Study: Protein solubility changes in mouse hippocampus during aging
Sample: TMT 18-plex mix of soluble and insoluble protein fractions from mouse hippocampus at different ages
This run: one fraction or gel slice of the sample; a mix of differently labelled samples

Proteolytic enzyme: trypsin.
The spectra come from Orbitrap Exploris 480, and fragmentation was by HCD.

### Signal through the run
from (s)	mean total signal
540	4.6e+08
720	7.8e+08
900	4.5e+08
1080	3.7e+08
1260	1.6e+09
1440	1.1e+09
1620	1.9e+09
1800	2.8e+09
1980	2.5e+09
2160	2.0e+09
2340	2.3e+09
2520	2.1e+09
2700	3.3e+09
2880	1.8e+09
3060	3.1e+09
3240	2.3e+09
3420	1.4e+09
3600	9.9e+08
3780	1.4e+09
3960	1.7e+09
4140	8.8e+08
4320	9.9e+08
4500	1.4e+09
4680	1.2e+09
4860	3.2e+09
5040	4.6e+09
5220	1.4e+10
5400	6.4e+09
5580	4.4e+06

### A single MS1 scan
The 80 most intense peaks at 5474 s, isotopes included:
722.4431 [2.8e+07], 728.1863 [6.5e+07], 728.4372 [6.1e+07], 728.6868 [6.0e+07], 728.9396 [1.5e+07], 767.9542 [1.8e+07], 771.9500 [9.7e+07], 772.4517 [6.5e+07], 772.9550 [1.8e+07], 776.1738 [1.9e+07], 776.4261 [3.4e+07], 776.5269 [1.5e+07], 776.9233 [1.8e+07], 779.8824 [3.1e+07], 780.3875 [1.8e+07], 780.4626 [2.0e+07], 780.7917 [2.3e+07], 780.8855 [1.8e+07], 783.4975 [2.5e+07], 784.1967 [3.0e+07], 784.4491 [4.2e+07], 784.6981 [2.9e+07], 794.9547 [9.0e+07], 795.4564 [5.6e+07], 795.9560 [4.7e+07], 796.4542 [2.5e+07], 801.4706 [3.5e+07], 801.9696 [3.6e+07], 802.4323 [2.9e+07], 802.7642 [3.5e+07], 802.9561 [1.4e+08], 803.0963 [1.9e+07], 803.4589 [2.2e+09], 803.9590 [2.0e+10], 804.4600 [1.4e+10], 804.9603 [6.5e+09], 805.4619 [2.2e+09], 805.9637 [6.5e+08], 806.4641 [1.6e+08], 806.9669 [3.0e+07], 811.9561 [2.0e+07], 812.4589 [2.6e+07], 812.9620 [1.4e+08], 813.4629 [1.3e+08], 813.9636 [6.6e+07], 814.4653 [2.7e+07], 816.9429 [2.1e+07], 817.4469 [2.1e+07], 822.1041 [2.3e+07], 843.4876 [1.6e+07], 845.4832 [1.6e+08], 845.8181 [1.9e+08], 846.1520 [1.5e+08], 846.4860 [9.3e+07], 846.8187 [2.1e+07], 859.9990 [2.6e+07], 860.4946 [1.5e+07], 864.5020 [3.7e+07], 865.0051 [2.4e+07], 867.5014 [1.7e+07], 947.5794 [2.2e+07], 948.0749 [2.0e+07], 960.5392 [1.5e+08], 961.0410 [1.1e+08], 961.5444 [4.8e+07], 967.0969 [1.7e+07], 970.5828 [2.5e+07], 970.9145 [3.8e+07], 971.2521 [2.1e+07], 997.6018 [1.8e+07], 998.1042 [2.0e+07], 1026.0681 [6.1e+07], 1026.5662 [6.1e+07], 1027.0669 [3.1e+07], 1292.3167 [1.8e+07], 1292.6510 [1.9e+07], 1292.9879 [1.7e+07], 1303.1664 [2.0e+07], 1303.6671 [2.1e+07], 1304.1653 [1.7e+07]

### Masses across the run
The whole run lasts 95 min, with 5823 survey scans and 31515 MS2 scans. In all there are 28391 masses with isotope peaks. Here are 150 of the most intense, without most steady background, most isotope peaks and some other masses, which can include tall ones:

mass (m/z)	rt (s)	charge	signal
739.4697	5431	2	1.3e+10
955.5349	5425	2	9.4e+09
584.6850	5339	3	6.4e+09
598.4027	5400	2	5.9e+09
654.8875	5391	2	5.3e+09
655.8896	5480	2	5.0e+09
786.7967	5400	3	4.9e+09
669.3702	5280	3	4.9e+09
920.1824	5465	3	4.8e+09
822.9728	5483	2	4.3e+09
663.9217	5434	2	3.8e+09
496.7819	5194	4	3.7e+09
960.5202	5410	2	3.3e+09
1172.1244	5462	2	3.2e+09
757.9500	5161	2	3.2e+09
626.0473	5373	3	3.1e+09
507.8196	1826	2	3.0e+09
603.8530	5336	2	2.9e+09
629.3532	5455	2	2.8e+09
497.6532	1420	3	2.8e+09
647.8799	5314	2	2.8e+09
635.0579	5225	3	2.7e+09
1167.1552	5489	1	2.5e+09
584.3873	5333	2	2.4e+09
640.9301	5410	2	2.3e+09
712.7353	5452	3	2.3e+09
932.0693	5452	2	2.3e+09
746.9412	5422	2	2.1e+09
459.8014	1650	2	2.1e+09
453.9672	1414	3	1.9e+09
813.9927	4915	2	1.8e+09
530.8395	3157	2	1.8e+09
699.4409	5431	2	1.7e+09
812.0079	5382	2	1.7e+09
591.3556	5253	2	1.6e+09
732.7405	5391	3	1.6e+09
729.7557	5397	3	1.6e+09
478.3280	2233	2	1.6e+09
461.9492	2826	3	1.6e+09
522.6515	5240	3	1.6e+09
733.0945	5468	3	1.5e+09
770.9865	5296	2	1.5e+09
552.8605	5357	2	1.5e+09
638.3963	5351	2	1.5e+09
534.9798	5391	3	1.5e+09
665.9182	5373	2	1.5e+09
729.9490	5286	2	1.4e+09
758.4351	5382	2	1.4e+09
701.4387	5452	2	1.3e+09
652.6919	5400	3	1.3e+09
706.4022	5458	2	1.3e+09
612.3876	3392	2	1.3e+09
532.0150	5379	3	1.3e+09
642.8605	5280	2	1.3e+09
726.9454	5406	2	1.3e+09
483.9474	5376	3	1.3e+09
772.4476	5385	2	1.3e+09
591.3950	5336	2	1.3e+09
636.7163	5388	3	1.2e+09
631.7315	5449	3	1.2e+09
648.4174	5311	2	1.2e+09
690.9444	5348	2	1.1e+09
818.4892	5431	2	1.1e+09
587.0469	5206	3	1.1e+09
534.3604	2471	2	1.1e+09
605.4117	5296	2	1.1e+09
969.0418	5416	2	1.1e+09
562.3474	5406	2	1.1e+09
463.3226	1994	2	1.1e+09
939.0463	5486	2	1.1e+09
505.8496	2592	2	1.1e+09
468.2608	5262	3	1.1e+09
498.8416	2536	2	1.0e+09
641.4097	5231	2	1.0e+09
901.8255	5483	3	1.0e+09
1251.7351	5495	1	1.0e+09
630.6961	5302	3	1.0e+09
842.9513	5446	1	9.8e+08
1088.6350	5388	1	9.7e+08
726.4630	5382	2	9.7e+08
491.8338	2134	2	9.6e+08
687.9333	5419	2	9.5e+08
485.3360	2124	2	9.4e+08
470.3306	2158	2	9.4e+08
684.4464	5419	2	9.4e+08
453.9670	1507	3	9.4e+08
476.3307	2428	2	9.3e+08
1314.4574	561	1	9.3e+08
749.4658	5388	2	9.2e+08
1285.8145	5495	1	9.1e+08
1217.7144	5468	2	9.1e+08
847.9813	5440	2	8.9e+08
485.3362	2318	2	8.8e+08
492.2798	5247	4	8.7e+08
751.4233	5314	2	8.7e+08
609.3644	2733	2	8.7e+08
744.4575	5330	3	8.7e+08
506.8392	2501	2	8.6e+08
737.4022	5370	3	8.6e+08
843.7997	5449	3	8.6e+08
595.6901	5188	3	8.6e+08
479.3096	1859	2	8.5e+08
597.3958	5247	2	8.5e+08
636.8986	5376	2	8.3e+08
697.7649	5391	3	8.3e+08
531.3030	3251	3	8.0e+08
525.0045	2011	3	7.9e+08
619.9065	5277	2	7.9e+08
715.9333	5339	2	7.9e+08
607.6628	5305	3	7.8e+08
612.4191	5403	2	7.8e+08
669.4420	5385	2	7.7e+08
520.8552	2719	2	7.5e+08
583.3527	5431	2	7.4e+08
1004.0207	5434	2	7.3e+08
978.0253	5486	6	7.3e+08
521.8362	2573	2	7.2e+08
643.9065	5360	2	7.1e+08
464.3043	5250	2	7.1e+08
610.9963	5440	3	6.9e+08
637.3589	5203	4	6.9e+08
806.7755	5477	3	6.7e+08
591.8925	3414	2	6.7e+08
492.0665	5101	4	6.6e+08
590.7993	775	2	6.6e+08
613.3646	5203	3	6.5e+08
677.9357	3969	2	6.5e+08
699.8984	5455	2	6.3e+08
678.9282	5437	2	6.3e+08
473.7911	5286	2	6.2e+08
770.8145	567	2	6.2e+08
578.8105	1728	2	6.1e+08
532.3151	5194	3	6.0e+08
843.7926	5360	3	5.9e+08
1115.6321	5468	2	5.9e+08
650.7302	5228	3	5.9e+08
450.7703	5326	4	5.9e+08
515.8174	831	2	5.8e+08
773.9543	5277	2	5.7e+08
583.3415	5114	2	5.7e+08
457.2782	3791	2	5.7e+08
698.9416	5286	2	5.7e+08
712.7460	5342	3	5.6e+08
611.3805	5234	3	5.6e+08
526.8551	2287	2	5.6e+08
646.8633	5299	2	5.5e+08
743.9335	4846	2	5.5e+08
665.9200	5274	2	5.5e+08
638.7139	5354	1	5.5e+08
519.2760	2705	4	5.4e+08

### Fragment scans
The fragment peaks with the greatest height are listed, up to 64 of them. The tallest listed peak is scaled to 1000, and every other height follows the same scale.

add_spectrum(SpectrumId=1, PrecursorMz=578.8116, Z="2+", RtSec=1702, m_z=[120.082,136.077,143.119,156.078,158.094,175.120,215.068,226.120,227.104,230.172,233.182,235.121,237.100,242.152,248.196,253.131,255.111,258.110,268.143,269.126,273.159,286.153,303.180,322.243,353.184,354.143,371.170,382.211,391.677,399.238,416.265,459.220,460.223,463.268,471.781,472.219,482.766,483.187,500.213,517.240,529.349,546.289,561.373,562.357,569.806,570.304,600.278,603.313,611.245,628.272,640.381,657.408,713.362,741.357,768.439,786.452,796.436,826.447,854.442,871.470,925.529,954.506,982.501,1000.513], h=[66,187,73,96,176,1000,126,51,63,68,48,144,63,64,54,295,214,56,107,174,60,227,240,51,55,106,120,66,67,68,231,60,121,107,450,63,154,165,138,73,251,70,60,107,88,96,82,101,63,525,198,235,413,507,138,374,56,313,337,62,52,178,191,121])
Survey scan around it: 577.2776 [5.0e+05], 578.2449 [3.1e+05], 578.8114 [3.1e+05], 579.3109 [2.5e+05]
Ranked matches:
1. [Acetyl]-GDREQLLQR 0.99
Fragment matches: 158.094 -> y1-NH3+, 175.120 -> y1+, 215.068 -> b2+, 242.152 -> QL internal, 258.110 -> EQ internal, 286.153 -> y2-NH3+, 303.180 -> y2+, 354.143 -> b3-NH3+, 371.170 -> b3+, 399.238 -> y3-NH3+, 416.265 -> y3+, 463.268 -> y7-NH3++, 471.781 -> y7++, 472.219 -> a4+, 483.187 -> b4-NH3+, 500.213 -> b4+, 529.349 -> y4+, 569.806 -> p-H2O++, 570.304 -> p-H2O++ isotope, 600.278 -> a5+, 611.245 -> b5-NH3+, 628.272 -> b5+, 640.381 -> y5-NH3+, 657.408 -> y5+, 713.362 -> a6+, 741.357 -> b6+, 768.439 -> y6-H2O+, 786.452 -> y6+, 826.447 -> a7+, 854.442 -> b7+, 925.529 -> y7-NH3+, 954.506 -> a8+, 982.501 -> b8+

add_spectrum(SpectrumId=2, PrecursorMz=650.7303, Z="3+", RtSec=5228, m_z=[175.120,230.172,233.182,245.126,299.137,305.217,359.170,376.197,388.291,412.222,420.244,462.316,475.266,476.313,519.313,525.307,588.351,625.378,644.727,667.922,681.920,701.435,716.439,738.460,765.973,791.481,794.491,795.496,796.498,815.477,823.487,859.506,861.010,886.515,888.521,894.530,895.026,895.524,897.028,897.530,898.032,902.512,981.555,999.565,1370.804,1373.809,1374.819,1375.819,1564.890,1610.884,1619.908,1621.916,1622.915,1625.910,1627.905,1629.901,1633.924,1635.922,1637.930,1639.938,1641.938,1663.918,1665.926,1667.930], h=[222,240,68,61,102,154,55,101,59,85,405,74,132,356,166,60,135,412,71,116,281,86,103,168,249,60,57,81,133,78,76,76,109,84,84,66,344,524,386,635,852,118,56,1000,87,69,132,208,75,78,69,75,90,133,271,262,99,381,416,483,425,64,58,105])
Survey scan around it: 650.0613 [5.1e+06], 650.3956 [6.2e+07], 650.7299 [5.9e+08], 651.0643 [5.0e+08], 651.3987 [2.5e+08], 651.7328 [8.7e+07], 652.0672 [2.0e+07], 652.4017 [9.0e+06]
Ranked matches:
1. [TMTpro]-DVK[TMTpro]PSNILVNSR 0.99
Fragment matches: 175.120 -> y1+, 245.126 -> y2-NH3+, 299.137 -> PSN internal, 305.217 -> whole tag, 359.170 -> y3-NH3+, 376.197 -> y3+, 412.222 -> PSNI internal, 420.244 -> b1+, 475.266 -> y4+, 476.313 -> b3++, 519.313 -> b2+, 525.307 -> PSNIL internal, 588.351 -> y5+, 625.378 -> b6++, 644.727 -> p-H2O+++, 681.920 -> b7++, 701.435 -> y6+, 716.439 -> y10++, 738.460 -> b8++, 765.973 -> y11++, 815.477 -> y7+, 902.512 -> y8+, 981.555 -> y9-H2O+, 999.565 -> y9+

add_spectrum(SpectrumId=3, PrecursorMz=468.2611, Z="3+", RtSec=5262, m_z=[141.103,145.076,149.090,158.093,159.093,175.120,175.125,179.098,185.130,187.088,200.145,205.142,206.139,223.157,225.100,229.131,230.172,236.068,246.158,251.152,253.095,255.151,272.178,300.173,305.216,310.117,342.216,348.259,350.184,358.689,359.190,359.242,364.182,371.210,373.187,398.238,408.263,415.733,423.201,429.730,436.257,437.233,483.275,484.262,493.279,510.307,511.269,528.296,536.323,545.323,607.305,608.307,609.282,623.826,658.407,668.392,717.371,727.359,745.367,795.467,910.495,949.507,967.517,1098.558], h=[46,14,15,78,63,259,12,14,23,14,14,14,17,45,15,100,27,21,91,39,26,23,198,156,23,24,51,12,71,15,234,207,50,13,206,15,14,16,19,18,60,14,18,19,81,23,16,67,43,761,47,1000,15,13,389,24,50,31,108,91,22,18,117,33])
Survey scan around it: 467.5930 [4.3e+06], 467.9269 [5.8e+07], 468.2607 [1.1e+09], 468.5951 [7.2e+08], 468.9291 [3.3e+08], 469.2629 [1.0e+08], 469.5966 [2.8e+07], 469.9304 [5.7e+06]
Ranked matches:
1. [TMTpro]-MGDHLWIAR 0.99
Fragment matches: 158.093 -> y1-NH3+, 159.093 -> W immonium, 175.120 -> y1+, 185.130 -> IA internal, 223.157 -> HL-CO internal, 225.100 -> DH-CO internal, 229.131 -> y2-NH3+, 246.158 -> y2+, 251.152 -> HL internal, 253.095 -> DH internal, 272.178 -> LW-CO internal, 300.173 -> LW internal, 305.216 -> whole tag, 310.117 -> GDH internal, 342.216 -> y3-NH3+, 359.242 -> y3+, 364.182 -> b4-H2O++, 371.210 -> WIA internal, 373.187 -> b4++, 398.238 -> y6++, 408.263 -> a1+, 423.201 -> GDHL internal, 429.730 -> b5++, 436.257 -> b1+, 437.233 -> HLW internal, 484.262 -> y8++, 493.279 -> b2+, 528.296 -> y4-NH3+, 545.323 -> y4+, 608.307 -> b3+, 658.407 -> y5+, 717.371 -> a4+, 727.359 -> b4-H2O+, 745.367 -> b4+, 795.467 -> y6+, 910.495 -> y7+, 949.507 -> y8-H2O+, 967.517 -> y8+

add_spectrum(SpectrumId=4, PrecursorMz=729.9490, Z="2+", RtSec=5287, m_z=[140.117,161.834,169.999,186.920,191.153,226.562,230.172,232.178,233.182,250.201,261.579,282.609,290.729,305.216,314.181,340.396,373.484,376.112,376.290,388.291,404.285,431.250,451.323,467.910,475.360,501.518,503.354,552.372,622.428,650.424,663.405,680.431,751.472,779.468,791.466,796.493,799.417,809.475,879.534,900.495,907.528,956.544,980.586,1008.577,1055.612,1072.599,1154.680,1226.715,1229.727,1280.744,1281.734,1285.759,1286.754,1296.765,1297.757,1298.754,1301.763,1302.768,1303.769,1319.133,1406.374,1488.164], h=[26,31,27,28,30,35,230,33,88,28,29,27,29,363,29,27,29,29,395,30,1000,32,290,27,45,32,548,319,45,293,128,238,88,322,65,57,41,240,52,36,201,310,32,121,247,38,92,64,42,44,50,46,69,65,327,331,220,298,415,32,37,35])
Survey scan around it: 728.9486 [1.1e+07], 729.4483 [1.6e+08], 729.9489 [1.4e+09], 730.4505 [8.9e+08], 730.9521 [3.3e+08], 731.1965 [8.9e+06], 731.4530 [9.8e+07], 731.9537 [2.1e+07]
Ranked matches:
1. [TMTpro]-VVFEQTK[TMTpro] 0.99
Fragment matches: 305.216 -> whole tag, 376.290 -> a1+, 404.285 -> b1+, 451.323 -> y1+, 475.360 -> a2+, 503.354 -> b2+, 552.372 -> y2+, 622.428 -> a3+, 650.424 -> b3+, 663.405 -> y3-NH3+, 680.431 -> y3+, 751.472 -> a4+, 779.468 -> b4+, 791.466 -> y4-H2O+, 809.475 -> y4+, 879.534 -> a5+, 907.528 -> b5+, 956.544 -> y5+, 980.586 -> a6+, 1008.577 -> b6+, 1055.612 -> y6+

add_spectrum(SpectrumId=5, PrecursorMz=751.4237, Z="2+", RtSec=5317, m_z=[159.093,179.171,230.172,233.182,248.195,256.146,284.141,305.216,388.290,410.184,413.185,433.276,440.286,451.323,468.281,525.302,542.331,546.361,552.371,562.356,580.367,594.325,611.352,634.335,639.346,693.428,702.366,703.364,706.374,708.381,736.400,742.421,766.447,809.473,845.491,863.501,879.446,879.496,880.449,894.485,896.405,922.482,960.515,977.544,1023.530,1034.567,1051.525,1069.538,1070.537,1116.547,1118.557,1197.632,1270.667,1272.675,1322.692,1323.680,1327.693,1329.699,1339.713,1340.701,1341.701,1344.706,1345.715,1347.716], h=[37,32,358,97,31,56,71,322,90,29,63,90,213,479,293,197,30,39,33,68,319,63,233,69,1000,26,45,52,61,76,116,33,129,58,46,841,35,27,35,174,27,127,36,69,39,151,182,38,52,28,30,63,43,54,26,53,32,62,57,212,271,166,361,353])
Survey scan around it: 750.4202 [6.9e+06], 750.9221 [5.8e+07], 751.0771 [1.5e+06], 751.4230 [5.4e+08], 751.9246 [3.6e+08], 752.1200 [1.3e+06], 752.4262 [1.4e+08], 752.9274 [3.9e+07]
Ranked matches:
1. [TMTpro]-YGNPWEK[TMTpro] 0.99
Fragment matches: 159.093 -> W immonium, 256.146 -> PW-CO internal, 284.141 -> PW internal, 305.216 -> whole tag, 413.185 -> PWE internal, 440.286 -> a1+, 451.323 -> y1+, 468.281 -> b1+, 525.302 -> b2+, 562.356 -> y2-H2O+, 580.367 -> y2+, 611.352 -> a3+, 639.346 -> b3+, 736.400 -> b4+, 742.421 -> p-H2O++, 766.447 -> y3+, 845.491 -> y4-H2O+, 863.501 -> y4+, 894.485 -> a5+, 922.482 -> b5+, 960.515 -> y5-NH3+, 977.544 -> y5+, 1023.530 -> a6+, 1034.567 -> y6+, 1051.525 -> b6+

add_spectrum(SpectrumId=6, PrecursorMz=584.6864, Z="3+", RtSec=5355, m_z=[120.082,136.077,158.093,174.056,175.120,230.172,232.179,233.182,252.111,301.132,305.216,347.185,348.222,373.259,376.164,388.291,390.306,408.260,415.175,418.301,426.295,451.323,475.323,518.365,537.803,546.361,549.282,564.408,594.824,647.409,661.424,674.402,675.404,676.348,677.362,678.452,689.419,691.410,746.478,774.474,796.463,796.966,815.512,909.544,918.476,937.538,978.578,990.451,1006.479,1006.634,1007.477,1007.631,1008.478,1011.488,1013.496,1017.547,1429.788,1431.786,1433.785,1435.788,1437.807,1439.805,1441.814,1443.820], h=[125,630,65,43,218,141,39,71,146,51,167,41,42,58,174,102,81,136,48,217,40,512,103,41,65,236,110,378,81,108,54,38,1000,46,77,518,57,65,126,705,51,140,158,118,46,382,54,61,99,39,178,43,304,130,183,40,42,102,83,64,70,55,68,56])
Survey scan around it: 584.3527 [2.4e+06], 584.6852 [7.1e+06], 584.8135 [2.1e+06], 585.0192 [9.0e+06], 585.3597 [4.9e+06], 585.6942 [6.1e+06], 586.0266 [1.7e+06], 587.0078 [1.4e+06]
Ranked matches:
1. [TMTpro]-IGAEVYHNLK[TMTpro] 0.99
Fragment matches: 136.077 -> Y immonium, 252.111 -> HN internal, 301.132 -> YH internal, 305.216 -> whole tag, 390.306 -> a1+, 408.260 -> y4++, 415.175 -> YHN internal, 418.301 -> b1+, 451.323 -> y1+, 475.323 -> b2+, 518.365 -> a3+, 537.803 -> b7++, 546.361 -> b3+, 564.408 -> y2+, 594.824 -> b8++, 647.409 -> a4+, 661.424 -> y3-NH3+, 675.404 -> b4+, 678.452 -> y3+, 746.478 -> a5+, 774.474 -> b5+, 815.512 -> y4+, 909.544 -> a6+, 937.538 -> b6+, 978.578 -> y5+

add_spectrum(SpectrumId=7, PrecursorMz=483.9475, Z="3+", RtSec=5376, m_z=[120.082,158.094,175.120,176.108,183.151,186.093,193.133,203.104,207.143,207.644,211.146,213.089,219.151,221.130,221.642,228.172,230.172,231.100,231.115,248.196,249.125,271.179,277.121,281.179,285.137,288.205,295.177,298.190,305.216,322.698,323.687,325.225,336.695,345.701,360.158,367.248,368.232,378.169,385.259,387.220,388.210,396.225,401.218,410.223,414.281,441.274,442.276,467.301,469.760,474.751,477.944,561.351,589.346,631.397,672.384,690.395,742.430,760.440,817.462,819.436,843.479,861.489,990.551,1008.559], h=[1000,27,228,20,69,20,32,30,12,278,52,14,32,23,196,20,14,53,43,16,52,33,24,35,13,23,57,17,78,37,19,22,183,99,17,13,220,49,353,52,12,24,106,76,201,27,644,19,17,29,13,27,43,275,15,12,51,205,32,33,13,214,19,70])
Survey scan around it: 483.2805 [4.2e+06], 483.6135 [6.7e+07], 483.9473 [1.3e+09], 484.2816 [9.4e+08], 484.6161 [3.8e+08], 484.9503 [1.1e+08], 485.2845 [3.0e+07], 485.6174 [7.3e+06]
Ranked matches:
1. [TMTpro]-HFTEFVPLR 0.99
Fragment matches: 120.082 -> F immonium, 158.094 -> y1-NH3+, 175.120 -> y1+, 183.151 -> PL-CO internal, 193.133 -> y3++, 203.104 -> TE-CO internal, 211.146 -> PL internal, 213.089 -> TE-H2O internal, 221.130 -> FT-CO internal, 221.642 -> b1++, 231.100 -> TE internal, 231.115 -> FT-H2O internal, 249.125 -> FT internal, 271.179 -> y2-NH3+, 277.121 -> EF internal, 288.205 -> y2+, 295.177 -> b2++, 305.216 -> whole tag, 336.695 -> b3-H2O++, 345.701 -> b3++, 360.158 -> FTE-H2O internal, 367.248 -> y3-H2O+, 368.232 -> y3-NH3+, 378.169 -> FTE internal, 385.259 -> y3+, 401.218 -> b4-H2O++, 410.223 -> b4++, 414.281 -> a1+, 442.276 -> b1+, 467.301 -> y4-NH3+, 474.751 -> b5-H2O++, 477.944 -> p-H2O+++, 561.351 -> a2+, 589.346 -> b2+, 631.397 -> y5+, 672.384 -> b3-H2O+, 690.395 -> b3+, 742.430 -> y6-H2O+, 760.440 -> y6+, 819.436 -> b4+, 843.479 -> y7-H2O+, 861.489 -> y7+, 990.551 -> y8-H2O+, 1008.559 -> y8+

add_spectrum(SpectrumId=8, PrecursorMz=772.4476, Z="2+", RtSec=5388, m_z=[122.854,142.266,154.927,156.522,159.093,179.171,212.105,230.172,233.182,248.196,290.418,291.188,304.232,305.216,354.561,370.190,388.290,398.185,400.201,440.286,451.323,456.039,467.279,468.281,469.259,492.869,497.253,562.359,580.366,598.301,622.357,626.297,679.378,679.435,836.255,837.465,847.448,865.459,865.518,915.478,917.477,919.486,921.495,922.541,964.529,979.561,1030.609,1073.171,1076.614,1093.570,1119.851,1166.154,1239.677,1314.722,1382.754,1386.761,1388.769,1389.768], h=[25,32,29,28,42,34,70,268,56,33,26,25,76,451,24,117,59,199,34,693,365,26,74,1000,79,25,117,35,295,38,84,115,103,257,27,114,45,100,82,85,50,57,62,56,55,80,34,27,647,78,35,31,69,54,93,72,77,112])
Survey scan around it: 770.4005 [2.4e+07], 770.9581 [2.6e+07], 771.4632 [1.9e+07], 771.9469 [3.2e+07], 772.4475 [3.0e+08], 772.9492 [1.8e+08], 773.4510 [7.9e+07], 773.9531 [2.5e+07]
Ranked matches:
1. [TMTpro]-YPGGWVEK[TMTpro] 0.99
Fragment matches: 159.093 -> W immonium, 212.105 -> PGG internal, 305.216 -> whole tag, 398.185 -> PGGW internal, 400.201 -> GGWV internal, 440.286 -> a1+, 451.323 -> y1+, 468.281 -> b1+, 497.253 -> PGGWV internal, 562.359 -> y2-H2O+, 580.366 -> y2+, 622.357 -> b3+, 626.297 -> PGGWVE internal, 679.378 -> b4+, 679.435 -> y3+, 837.465 -> a5+, 847.448 -> b5-H2O+, 865.459 -> b5+, 865.518 -> y4+, 922.541 -> y5+, 964.529 -> b6+, 979.561 -> y6+, 1076.614 -> y7+, 1093.570 -> b7+

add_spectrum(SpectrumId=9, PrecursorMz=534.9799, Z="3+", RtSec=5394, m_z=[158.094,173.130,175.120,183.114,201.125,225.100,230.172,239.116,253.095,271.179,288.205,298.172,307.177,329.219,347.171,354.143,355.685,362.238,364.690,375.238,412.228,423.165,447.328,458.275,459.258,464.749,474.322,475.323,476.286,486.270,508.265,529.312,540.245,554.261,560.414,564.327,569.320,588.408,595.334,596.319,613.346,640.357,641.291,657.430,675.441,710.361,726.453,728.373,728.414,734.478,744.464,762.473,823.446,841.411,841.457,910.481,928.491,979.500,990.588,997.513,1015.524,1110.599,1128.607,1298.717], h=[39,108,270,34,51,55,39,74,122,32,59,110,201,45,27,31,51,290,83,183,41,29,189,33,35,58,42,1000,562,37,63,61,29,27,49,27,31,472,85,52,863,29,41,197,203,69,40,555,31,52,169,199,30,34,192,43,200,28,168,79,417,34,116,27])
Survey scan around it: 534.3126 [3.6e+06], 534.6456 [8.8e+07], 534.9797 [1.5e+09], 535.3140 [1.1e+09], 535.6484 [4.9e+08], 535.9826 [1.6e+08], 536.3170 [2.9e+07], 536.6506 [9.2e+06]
Ranked matches:
1. [TMTpro]-GLLSSLDHTSIR 0.99
Fragment matches: 158.094 -> y1-NH3+, 173.130 -> LS-CO internal, 175.120 -> y1+, 183.114 -> LS-H2O internal, 201.125 -> LS internal, 225.100 -> DH-CO internal, 239.116 -> HT internal, 253.095 -> DH internal, 271.179 -> y2-NH3+, 288.205 -> y2+, 298.172 -> y5-H2O++, 307.177 -> y5++, 354.143 -> DHT internal, 355.685 -> y6-H2O++, 362.238 -> b1+, 364.690 -> y6++, 375.238 -> y3+, 412.228 -> y7-H2O++, 447.328 -> a2+, 458.275 -> y4-H2O+, 459.258 -> y4-NH3+, 464.749 -> y8++, 475.323 -> b2+, 476.286 -> y4+, 508.265 -> y9++, 560.414 -> a3+, 564.327 -> b8++, 588.408 -> b3+, 595.334 -> y5-H2O+, 596.319 -> y5-NH3+, 613.346 -> y5+, 657.430 -> b4-H2O+, 675.441 -> b4+, 710.361 -> y6-H2O+, 728.373 -> y6+, 734.478 -> a5+, 744.464 -> b5-H2O+, 762.473 -> b5+, 823.446 -> y7-H2O+, 841.457 -> y7+, 910.481 -> y8-H2O+, 928.491 -> y8+, 990.588 -> b7+, 997.513 -> y9-H2O+, 1015.524 -> y9+, 1110.599 -> y10-H2O+, 1128.607 -> y10+

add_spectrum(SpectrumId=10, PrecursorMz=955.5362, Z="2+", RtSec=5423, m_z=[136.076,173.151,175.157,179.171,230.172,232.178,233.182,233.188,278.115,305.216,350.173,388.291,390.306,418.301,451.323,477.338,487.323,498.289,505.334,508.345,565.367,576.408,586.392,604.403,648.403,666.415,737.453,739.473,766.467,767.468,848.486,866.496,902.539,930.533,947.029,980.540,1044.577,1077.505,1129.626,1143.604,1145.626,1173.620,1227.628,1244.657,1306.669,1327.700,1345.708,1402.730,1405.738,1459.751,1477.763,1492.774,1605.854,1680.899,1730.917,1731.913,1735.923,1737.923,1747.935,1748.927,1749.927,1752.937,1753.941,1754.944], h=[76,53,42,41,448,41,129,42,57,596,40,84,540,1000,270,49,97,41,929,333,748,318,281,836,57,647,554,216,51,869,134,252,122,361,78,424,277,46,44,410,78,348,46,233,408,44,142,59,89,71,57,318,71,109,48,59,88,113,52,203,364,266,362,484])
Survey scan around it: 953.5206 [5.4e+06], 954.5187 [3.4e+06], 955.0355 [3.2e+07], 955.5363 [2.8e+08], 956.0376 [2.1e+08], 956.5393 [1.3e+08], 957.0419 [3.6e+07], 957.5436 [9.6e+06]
Ranked matches:
1. [TMTpro]-ISVYYNEATGGK[TMTpro] 0.99
Fragment matches: 136.076 -> Y immonium, 278.115 -> YN internal, 305.216 -> whole tag, 350.173 -> SVY internal, 390.306 -> a1+, 418.301 -> b1+, 451.323 -> y1+, 477.338 -> a2+, 487.323 -> b2-H2O+, 505.334 -> b2+, 508.345 -> y2+, 565.367 -> y3+, 576.408 -> a3+, 586.392 -> b3-H2O+, 604.403 -> b3+, 648.403 -> y4-H2O+, 666.415 -> y4+, 737.453 -> y5+, 739.473 -> a4+, 767.468 -> b4+, 848.486 -> y6-H2O+, 866.496 -> y6+, 902.539 -> a5+, 930.533 -> b5+, 947.029 -> p-NH3++, 980.540 -> y7+, 1044.577 -> b6+, 1143.604 -> y8+, 1145.626 -> a7+, 1173.620 -> b7+, 1227.628 -> b8-NH3+, 1244.657 -> b8+, 1306.669 -> y9+, 1327.700 -> b9-H2O+, 1345.708 -> b9+, 1402.730 -> b10+, 1405.738 -> y10+, 1459.751 -> b11+, 1492.774 -> y11+

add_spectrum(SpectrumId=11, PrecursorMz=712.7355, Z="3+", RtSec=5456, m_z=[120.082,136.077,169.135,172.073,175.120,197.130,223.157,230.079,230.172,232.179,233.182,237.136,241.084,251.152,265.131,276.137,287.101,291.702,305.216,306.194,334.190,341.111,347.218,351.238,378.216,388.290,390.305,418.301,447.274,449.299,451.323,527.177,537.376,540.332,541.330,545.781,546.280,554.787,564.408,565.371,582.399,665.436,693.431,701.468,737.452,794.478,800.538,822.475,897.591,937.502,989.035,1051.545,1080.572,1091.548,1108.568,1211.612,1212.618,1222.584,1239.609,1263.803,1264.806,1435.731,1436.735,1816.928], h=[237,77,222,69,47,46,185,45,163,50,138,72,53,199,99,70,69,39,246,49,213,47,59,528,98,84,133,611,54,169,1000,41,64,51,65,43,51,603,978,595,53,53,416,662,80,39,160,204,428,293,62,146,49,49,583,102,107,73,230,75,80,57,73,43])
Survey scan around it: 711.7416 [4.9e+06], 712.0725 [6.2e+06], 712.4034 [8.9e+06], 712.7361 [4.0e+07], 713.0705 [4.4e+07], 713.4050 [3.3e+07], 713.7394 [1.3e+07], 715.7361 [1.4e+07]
Ranked matches:
1. [TMTpro]-LFQEDNGMPVHLK[TMTpro] 0.99
Fragment matches: 120.082 -> F immonium, 169.135 -> PV-CO internal, 172.073 -> NG internal, 197.130 -> PV internal, 223.157 -> HL-CO internal, 230.079 -> DN internal, 237.136 -> VH internal, 251.152 -> HL internal, 276.137 -> FQ internal, 287.101 -> DNG internal, 305.216 -> whole tag, 334.190 -> PVH internal, 351.238 -> y3++, 390.305 -> a1+, 418.301 -> b1+, 447.274 -> PVHL internal, 449.299 -> y5++, 451.323 -> y1+, 537.376 -> a2+, 564.408 -> y2+, 565.371 -> b2+, 665.436 -> a3+, 693.431 -> b3+, 701.468 -> y3+, 794.478 -> a4+, 800.538 -> y4+, 822.475 -> b4+, 897.591 -> y5+, 937.502 -> b5+, 1051.545 -> b6+, 1080.572 -> a7+, 1091.548 -> b7-NH3+, 1108.568 -> b7+, 1211.612 -> a8+, 1212.618 -> a8+ isotope, 1222.584 -> b8-NH3+, 1239.609 -> b8+, 1435.731 -> b10+, 1436.735 -> b10+ isotope

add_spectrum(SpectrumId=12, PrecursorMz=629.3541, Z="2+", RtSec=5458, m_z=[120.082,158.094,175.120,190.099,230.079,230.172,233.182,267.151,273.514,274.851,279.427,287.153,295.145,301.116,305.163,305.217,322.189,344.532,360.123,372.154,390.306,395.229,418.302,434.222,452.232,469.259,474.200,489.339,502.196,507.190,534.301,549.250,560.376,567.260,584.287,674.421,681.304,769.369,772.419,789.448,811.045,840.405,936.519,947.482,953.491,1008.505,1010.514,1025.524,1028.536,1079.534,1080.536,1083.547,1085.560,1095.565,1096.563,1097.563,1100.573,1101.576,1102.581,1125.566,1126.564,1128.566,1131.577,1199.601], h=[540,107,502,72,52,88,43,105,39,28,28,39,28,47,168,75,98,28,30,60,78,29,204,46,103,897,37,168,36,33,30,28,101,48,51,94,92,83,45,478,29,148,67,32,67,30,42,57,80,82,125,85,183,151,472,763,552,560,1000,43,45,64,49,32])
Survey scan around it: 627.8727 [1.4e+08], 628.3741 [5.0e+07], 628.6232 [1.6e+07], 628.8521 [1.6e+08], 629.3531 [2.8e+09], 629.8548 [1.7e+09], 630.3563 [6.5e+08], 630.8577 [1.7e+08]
Ranked matches:
1. [TMTpro]-LAANDFFR 0.99
Fragment matches: 120.082 -> F immonium, 158.094 -> y1-NH3+, 175.120 -> y1+, 230.079 -> ND internal, 267.151 -> FF-CO internal, 295.145 -> FF internal, 301.116 -> AND internal, 305.163 -> y2-NH3+, 305.217 -> whole tag, 322.189 -> y2+, 372.154 -> AAND internal, 390.306 -> a1+, 418.302 -> b1+, 452.232 -> y3-NH3+, 469.259 -> y3+, 489.339 -> b2+, 560.376 -> b3+, 567.260 -> y4-NH3+, 584.287 -> y4+, 674.421 -> b4+, 681.304 -> y5-NH3+, 769.369 -> y6+, 772.419 -> b5-NH3+, 789.448 -> b5+, 840.405 -> y7+, 936.519 -> b6+

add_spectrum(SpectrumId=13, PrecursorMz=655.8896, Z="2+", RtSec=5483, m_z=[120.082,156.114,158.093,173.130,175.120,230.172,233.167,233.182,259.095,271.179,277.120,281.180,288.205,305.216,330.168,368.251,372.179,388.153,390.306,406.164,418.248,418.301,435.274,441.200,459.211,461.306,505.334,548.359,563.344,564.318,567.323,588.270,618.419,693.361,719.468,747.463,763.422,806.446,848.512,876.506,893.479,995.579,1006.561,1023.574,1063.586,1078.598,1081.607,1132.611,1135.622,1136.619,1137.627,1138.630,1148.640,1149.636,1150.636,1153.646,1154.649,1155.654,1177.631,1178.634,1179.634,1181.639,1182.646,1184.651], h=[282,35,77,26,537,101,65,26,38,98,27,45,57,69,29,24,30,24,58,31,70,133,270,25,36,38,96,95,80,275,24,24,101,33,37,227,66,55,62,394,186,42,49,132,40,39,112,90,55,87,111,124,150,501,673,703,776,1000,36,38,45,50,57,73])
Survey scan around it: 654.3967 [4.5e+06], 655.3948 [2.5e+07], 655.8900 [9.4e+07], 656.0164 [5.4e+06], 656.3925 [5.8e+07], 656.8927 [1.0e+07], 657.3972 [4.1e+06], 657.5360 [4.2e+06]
Ranked matches:
1. [TMTpro]-LSLEEFIR 0.99
Fragment matches: 120.082 -> F immonium, 158.093 -> y1-NH3+, 175.120 -> y1+, 271.179 -> y2-NH3+, 288.205 -> y2+, 305.216 -> whole tag, 330.168 -> SLE internal, 372.179 -> LEE internal, 388.153 -> EEF-H2O internal, 390.306 -> a1+, 406.164 -> EEF internal, 418.248 -> y3-NH3+, 418.301 -> b1+, 435.274 -> y3+, 459.211 -> SLEE internal, 505.334 -> b2+, 564.318 -> y4+, 618.419 -> b3+, 693.361 -> y5+, 719.468 -> a4+, 747.463 -> b4+, 806.446 -> y6+, 848.512 -> a5+, 876.506 -> b5+, 893.479 -> y7+, 995.579 -> a6+, 1023.574 -> b6+

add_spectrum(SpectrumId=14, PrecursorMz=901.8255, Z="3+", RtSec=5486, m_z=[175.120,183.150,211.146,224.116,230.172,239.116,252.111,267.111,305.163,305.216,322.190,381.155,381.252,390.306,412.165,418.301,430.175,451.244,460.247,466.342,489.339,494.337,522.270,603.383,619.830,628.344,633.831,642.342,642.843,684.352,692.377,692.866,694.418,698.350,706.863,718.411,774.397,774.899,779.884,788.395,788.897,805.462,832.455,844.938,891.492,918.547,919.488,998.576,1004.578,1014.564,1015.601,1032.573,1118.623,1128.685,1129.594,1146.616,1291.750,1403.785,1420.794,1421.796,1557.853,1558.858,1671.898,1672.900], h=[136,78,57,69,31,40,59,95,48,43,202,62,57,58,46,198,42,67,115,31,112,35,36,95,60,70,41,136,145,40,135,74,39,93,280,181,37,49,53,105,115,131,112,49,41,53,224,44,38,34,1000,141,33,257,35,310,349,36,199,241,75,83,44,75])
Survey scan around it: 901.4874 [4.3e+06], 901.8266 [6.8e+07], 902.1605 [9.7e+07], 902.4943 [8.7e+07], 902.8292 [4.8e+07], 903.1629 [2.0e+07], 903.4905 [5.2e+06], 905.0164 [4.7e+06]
Ranked matches:
1. [TMTpro]-IANDNSLNHEYLPILGLAEFR 0.99
Fragment matches: 175.120 -> y1+, 183.150 -> LP-CO internal, 211.146 -> LP internal, 224.116 -> NH-CO internal, 239.116 -> HE-CO internal, 252.111 -> NH internal, 267.111 -> HE internal, 305.163 -> y2-NH3+, 305.216 -> whole tag, 322.190 -> y2+, 381.155 -> NHE internal, 381.252 -> PILG internal, 390.306 -> a1+, 412.165 -> HEY-H2O internal, 418.301 -> b1+, 430.175 -> HEY internal, 489.339 -> b2+, 494.337 -> PILGL internal, 522.270 -> y4+, 603.383 -> b3+, 633.831 -> b9-NH3++, 642.342 -> b9++, 642.843 -> b9++ isotope, 692.377 -> y6+, 698.350 -> b10-NH3++, 706.863 -> b10++, 718.411 -> b4+, 779.884 -> b11-NH3++, 788.395 -> b11++, 788.897 -> b11++ isotope, 805.462 -> y7+, 832.455 -> b5+, 844.938 -> b12++, 891.492 -> a6+, 918.547 -> y8+, 919.488 -> b6+, 998.576 -> y9-NH3+, 1004.578 -> a7+, 1014.564 -> b7-H2O+, 1015.601 -> y9+, 1032.573 -> b7+, 1118.623 -> a8+, 1128.685 -> y10+, 1129.594 -> b8-NH3+, 1146.616 -> b8+, 1291.750 -> y11+, 1420.794 -> y12+, 1421.796 -> y12+ isotope, 1557.853 -> y13+, 1558.858 -> y13+ isotope, 1671.898 -> y14+, 1672.900 -> y14+ isotope

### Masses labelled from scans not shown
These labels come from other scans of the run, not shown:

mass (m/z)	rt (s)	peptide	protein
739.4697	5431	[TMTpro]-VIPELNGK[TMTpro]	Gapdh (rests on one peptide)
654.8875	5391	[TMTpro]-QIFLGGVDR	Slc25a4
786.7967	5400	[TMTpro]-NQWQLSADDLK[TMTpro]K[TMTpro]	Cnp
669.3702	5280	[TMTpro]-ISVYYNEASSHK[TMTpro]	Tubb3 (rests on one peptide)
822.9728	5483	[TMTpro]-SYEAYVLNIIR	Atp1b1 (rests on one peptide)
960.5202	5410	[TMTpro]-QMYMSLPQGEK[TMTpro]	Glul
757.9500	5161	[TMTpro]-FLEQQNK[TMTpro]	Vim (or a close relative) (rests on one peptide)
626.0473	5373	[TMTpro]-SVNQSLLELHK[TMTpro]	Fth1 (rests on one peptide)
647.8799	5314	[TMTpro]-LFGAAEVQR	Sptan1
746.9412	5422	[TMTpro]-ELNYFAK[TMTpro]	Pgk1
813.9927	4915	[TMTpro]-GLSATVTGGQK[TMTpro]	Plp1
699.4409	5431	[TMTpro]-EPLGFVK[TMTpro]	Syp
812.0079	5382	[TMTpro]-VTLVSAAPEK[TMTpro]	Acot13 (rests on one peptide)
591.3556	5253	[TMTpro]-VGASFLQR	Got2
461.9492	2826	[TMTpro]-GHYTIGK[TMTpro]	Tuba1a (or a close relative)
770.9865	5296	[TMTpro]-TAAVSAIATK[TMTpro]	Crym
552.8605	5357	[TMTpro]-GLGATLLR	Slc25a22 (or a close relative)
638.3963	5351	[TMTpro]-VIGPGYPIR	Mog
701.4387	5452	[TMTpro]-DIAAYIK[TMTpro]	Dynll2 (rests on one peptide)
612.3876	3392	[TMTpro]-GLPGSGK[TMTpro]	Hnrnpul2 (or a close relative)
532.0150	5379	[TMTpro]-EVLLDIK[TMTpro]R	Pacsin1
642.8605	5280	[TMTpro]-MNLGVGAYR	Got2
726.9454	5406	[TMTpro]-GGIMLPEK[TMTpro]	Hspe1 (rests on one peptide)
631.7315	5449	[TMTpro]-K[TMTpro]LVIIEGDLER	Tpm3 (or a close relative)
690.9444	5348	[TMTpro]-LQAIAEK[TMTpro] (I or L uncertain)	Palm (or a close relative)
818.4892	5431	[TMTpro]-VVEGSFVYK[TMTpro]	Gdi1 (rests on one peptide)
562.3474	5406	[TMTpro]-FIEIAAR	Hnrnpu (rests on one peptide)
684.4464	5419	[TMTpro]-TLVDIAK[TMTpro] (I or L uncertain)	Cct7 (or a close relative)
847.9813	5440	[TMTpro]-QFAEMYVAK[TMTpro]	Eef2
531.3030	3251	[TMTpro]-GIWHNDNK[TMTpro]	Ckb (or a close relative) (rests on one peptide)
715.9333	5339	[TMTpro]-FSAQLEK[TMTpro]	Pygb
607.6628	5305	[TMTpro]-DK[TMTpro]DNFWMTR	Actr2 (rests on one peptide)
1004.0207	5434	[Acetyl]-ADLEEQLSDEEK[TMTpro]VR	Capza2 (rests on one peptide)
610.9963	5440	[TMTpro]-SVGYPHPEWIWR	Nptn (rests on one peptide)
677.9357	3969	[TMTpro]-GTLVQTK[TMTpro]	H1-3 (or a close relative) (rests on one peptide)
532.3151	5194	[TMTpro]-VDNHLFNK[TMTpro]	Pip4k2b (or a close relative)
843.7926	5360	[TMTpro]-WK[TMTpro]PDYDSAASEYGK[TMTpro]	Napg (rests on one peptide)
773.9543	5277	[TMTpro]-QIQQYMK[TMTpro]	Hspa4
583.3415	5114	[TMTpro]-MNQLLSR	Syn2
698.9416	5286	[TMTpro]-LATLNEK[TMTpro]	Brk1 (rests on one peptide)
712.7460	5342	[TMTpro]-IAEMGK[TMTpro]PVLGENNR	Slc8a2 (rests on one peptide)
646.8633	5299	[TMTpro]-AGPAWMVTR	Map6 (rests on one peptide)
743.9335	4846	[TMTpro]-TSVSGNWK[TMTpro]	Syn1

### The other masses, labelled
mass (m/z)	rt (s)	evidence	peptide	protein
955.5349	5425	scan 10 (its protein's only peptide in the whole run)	[TMTpro]-ISVYYNEATGGK[TMTpro]	Tubb5 (rests on one peptide)
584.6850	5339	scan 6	[TMTpro]-IGAEVYHNLK[TMTpro]	Eno1
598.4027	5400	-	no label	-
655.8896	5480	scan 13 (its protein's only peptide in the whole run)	[TMTpro]-LSLEEFIR	Hpca (or a close relative) (rests on one peptide)
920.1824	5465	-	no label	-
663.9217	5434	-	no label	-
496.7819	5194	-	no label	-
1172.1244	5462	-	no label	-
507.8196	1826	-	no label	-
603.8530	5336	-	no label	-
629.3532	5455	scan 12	[TMTpro]-LAANDFFR	Slc25a22
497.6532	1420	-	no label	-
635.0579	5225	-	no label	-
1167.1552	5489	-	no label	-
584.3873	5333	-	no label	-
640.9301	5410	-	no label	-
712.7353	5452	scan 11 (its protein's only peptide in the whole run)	[TMTpro]-LFQEDNGMPVHLK[TMTpro]	Cox7a2 (rests on one peptide)
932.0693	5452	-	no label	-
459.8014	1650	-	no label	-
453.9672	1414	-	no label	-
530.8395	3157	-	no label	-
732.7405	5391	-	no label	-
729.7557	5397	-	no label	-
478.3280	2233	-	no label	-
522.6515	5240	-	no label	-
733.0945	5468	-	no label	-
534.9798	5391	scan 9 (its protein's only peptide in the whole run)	[TMTpro]-GLLSSLDHTSIR	Cyc1 (rests on one peptide)
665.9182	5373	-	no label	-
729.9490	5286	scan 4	[TMTpro]-VVFEQTK[TMTpro]	Tpi1
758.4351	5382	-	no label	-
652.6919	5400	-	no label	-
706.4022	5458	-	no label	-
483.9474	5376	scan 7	[TMTpro]-HFTEFVPLR	Atp6v1a
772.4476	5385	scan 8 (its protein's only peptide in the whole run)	[TMTpro]-YPGGWVEK[TMTpro]	Atp1a2 (rests on one peptide)
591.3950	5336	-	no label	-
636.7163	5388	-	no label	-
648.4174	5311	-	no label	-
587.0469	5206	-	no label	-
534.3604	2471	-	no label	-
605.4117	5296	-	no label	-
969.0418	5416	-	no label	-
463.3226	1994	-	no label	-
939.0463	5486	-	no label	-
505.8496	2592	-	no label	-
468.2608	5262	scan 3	[TMTpro]-MGDHLWIAR	Glul
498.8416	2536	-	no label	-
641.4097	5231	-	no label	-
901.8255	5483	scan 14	[TMTpro]-IANDNSLNHEYLPILGLAEFR	Got1
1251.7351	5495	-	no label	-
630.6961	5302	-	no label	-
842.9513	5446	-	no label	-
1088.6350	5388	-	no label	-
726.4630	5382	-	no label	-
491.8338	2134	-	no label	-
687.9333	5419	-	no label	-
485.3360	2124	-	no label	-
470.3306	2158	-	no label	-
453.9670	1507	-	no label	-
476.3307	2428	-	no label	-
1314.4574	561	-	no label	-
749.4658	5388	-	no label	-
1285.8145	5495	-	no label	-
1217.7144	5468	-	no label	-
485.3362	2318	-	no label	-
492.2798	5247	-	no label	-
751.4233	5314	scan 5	[TMTpro]-YGNPWEK[TMTpro]	Pygb (or a close relative)
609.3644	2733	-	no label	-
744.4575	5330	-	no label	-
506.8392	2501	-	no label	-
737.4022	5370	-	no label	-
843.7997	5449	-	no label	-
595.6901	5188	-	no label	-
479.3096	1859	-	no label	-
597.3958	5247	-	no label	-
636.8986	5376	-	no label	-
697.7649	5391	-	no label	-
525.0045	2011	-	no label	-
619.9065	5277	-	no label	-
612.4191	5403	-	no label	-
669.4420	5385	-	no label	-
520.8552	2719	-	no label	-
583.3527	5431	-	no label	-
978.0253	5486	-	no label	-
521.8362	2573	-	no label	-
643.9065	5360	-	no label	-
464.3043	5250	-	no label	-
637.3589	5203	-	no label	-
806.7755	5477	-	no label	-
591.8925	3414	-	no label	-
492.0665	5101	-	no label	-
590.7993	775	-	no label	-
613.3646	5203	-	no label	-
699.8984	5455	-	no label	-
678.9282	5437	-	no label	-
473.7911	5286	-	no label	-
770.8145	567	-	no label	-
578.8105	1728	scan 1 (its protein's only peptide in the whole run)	[Acetyl]-GDREQLLQR	Ywhah (rests on one peptide)
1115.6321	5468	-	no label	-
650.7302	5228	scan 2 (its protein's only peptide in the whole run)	[TMTpro]-DVK[TMTpro]PSNILVNSR	Map2k1 (or a close relative) (rests on one peptide)
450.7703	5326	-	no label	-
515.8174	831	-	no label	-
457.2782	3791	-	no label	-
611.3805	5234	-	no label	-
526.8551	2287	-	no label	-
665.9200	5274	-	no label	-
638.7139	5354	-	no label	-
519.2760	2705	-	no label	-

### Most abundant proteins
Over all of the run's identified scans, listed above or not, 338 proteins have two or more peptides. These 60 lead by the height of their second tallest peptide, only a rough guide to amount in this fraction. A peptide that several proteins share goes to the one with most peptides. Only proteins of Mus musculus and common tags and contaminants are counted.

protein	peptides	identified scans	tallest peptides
Mitochondrial glutamate carrier 1 (Slc25a22, Q9D6M3)	4	4	2.8e+09 1.5e+09 6.0e+07
Aspartate aminotransferase, mitochondrial (Got2, P05202)	3	14	1.6e+09 1.3e+09 5.6e+08
Glutamine synthetase (Glul, P15105)	2	13	3.3e+09 1.1e+09
Dihydropyrimidinase-related protein 2 (Dpysl2, A0AAQ4VMY7)	4	6	6.4e+09 1.0e+09 8.2e+06
Elongation factor 2 (Eef2, P58252)	4	5	1.3e+09 8.9e+08 5.4e+08
Glycogen phosphorylase, brain form (Pygb, Q8CI94)	5	9	8.7e+08 7.9e+08 3.3e+08
Phosphoglycerate kinase 1 (Pgk1, P09411)	2	14	2.1e+09 4.8e+08
Elongation factor 1-alpha 1 (Eef1a1, P10126) (or a close relative)	3	16	2.4e+09 4.3e+08 2.4e+08
Heat shock cognate 71 kDa protein (Hspa8, P63017)	5	9	1.5e+09 4.1e+08 3.5e+08
Protein phosphatase 3 catalytic subunit alpha (Ppp3ca, P63328)	2	9	4.6e+08 4.1e+08
Heterogeneous nuclear ribonucleoprotein U-like protein 2 (Hnrnpul2, Q00PI9)	4	13	1.3e+09 3.9e+08 2.9e+08
Cytochrome c oxidase subunit 6B1 (Cox6b1, P56391)	2	8	4.4e+08 3.4e+08
Large ribosomal subunit protein eL8 (Rpl7a, P12970)	3	3	4.1e+08 3.4e+08 7.1e+05
Neurofilament medium polypeptide (Nefm, P08553)	11	44	4.4e+08 3.0e+08 1.3e+08
Paralemmin-1 (Palm, Q9Z0P4)	2	2	1.1e+09 3.0e+08
Aspartate aminotransferase, cytoplasmic (Got1, P05201)	5	15	1.0e+09 2.2e+08 7.5e+07
Spectrin alpha chain, non-erythrocytic 1 (Sptan1, P16546)	3	4	2.8e+09 2.2e+08 1.5e+08
Phosphatidylinositol 5-phosphate 4-kinase type-2 beta (Pip4k2b, Q80XI4)	2	3	6.0e+08 2.2e+08
Actin, cytoplasmic 2 (Actg1, P63260) (or a close relative)	4	69	2.0e+10 2.0e+08 1.4e+08
Protein bassoon (Bsn, O88737)	12	27	2.7e+08 2.0e+08 7.2e+07
Beta-adducin (Add2, Q9QYB8)	2	3	3.5e+08 2.0e+08
Spectrin beta chain, non-erythrocytic 1 (Sptbn1, Q62261)	10	21	2.9e+08 1.7e+08 7.2e+07
Contactin-1 (Cntn1, P12960)	5	14	3.2e+08 1.7e+08 1.7e+07
Plasma membrane calcium-transporting ATPase 1 (Atp2b1, G5E829)	4	9	2.1e+08 1.7e+08 6.0e+07
480-kDa ankyrinG (Ank3, W6PPR4)	5	5	2.7e+08 1.6e+08 9.1e+06
Creatine kinase U-type, mitochondrial (Ckmt1, P30275)	3	20	3.8e+08 1.5e+08 1.4e+06
Microtubule-associated protein 1A (Map1a, Q9QYR6)	4	17	2.5e+08 1.4e+08 1.2e+07
Synapsin-2 (Syn2, Q64332)	3	15	5.7e+08 1.3e+08 2.7e+07
ATP synthase F(1) complex subunit alpha, mitochondrial (Atp5f1a, Q03265)	4	5	2.9e+08 1.2e+08 4.5e+05
NADH dehydrogenase [ubiquinone] 1 alpha subcomplex subunit 9, mitochondrial (Ndufa9, Q9DC69)	3	8	1.2e+08 1.1e+08 1.9e+07
V-type proton ATPase subunit B, brain isoform (Atp6v1b2, P62814)	2	3	4.3e+08 9.4e+07
Heat shock 70 kDa protein 4L (Hspa4l, P48722)	5	12	2.2e+08 9.2e+07 1.3e+07
Cytochrome c oxidase subunit 4 isoform 1, mitochondrial (Cox4i1, P19783)	2	2	1.5e+08 8.8e+07
Neurofilament light polypeptide (Nefl, P08551)	4	8	1.0e+08 8.7e+07 9.1e+05
14-3-3 protein epsilon (Ywhae, P62259)	3	3	4.3e+08 8.7e+07 5.4e+06
Arf-GAP with GTPase, ANK repeat and PH domain-containing protein 2 (Agap2, Q3UHD9)	3	9	1.9e+08 8.4e+07 1.2e+07
V-type proton ATPase catalytic subunit A (Atp6v1a, P50516)	2	8	1.3e+09 8.4e+07
Phosphoribosyl pyrophosphate synthase-associated protein 2 (Prpsap2, Q8R574)	3	6	1.9e+08 8.2e+07 3.9e+07
Band 4.1-like protein 3 (Epb41l3, Q9WV92)	3	3	5.4e+08 8.0e+07 6.9e+06
Ankyrin-2 (Ank2, Q8C8R3)	3	7	2.0e+08 7.8e+07 1.4e+07
S-adenosylmethionine synthase isoform type-2 (Mat2a, Q3THS6)	2	2	1.6e+08 7.1e+07
Ubiquitin-like modifier-activating enzyme 1 (Uba1, Q02053)	2	13	1.1e+08 7.0e+07
Myosin-10 (Myh10, Q61879)	9	23	2.3e+08 6.9e+07 5.3e+07
Heat shock 70 kDa protein 4 (Hspa4, Q61316)	3	24	5.7e+08 6.5e+07 2.1e+06
Fumarate hydratase, mitochondrial (Fh, P97807)	3	12	1.1e+08 5.7e+07 0
AP-3 complex subunit delta-1 (Ap3d1, O54774)	2	11	1.2e+08 5.6e+07
Putative adenosylhomocysteinase 3 (Ahcyl2, Q68FL4)	2	5	1.4e+08 5.6e+07
Glycylpeptide N-tetradecanoyltransferase 2 (Nmt2, O70311)	2	2	1.3e+08 5.1e+07
Serine/threonine-protein kinase TAO1 (Taok1, Q5F2E8)	3	14	6.6e+07 4.6e+07 7.7e+06
Microtubule-actin cross-linking factor 1, isoforms 1/2/3/4 (Macf1, Q9QXZ0)	4	7	1.3e+08 4.6e+07 2.1e+07
Prickle-like protein 2 (Prickle2, Q80Y24)	3	4	9.6e+07 4.4e+07 8.2e+06
Kinesin heavy chain isoform 5A (Kif5a, P33175)	2	3	1.2e+08 4.4e+07
Myosin-14 (Myh14, Q6URW6)	5	5	7.4e+07 4.1e+07 3.2e+07
Septin-11 (Septin11, Q8C1B7)	3	4	7.9e+07 4.1e+07 3.8e+06
Calcium/calmodulin-dependent protein kinase type II subunit gamma (Camk2g, Q923T9)	2	4	1.1e+08 3.6e+07
Heat shock protein HSP 90-alpha (Hsp90aa1, P07901)	3	10	7.0e+07 3.5e+07 1.7e+06
Synaptotagmin-1 (Syt1, P46096)	2	6	5.0e+08 3.4e+07
RNA-splicing ligase RtcB homolog (Rtcb, Q99LF4)	2	2	2.0e+08 3.1e+07
Plectin (Plec, Q9QXS1)	7	12	6.2e+07 2.9e+07 2.4e+07
Diacylglycerol kinase gamma (Dgkg, Q91WG7)	2	3	1.0e+08 2.8e+07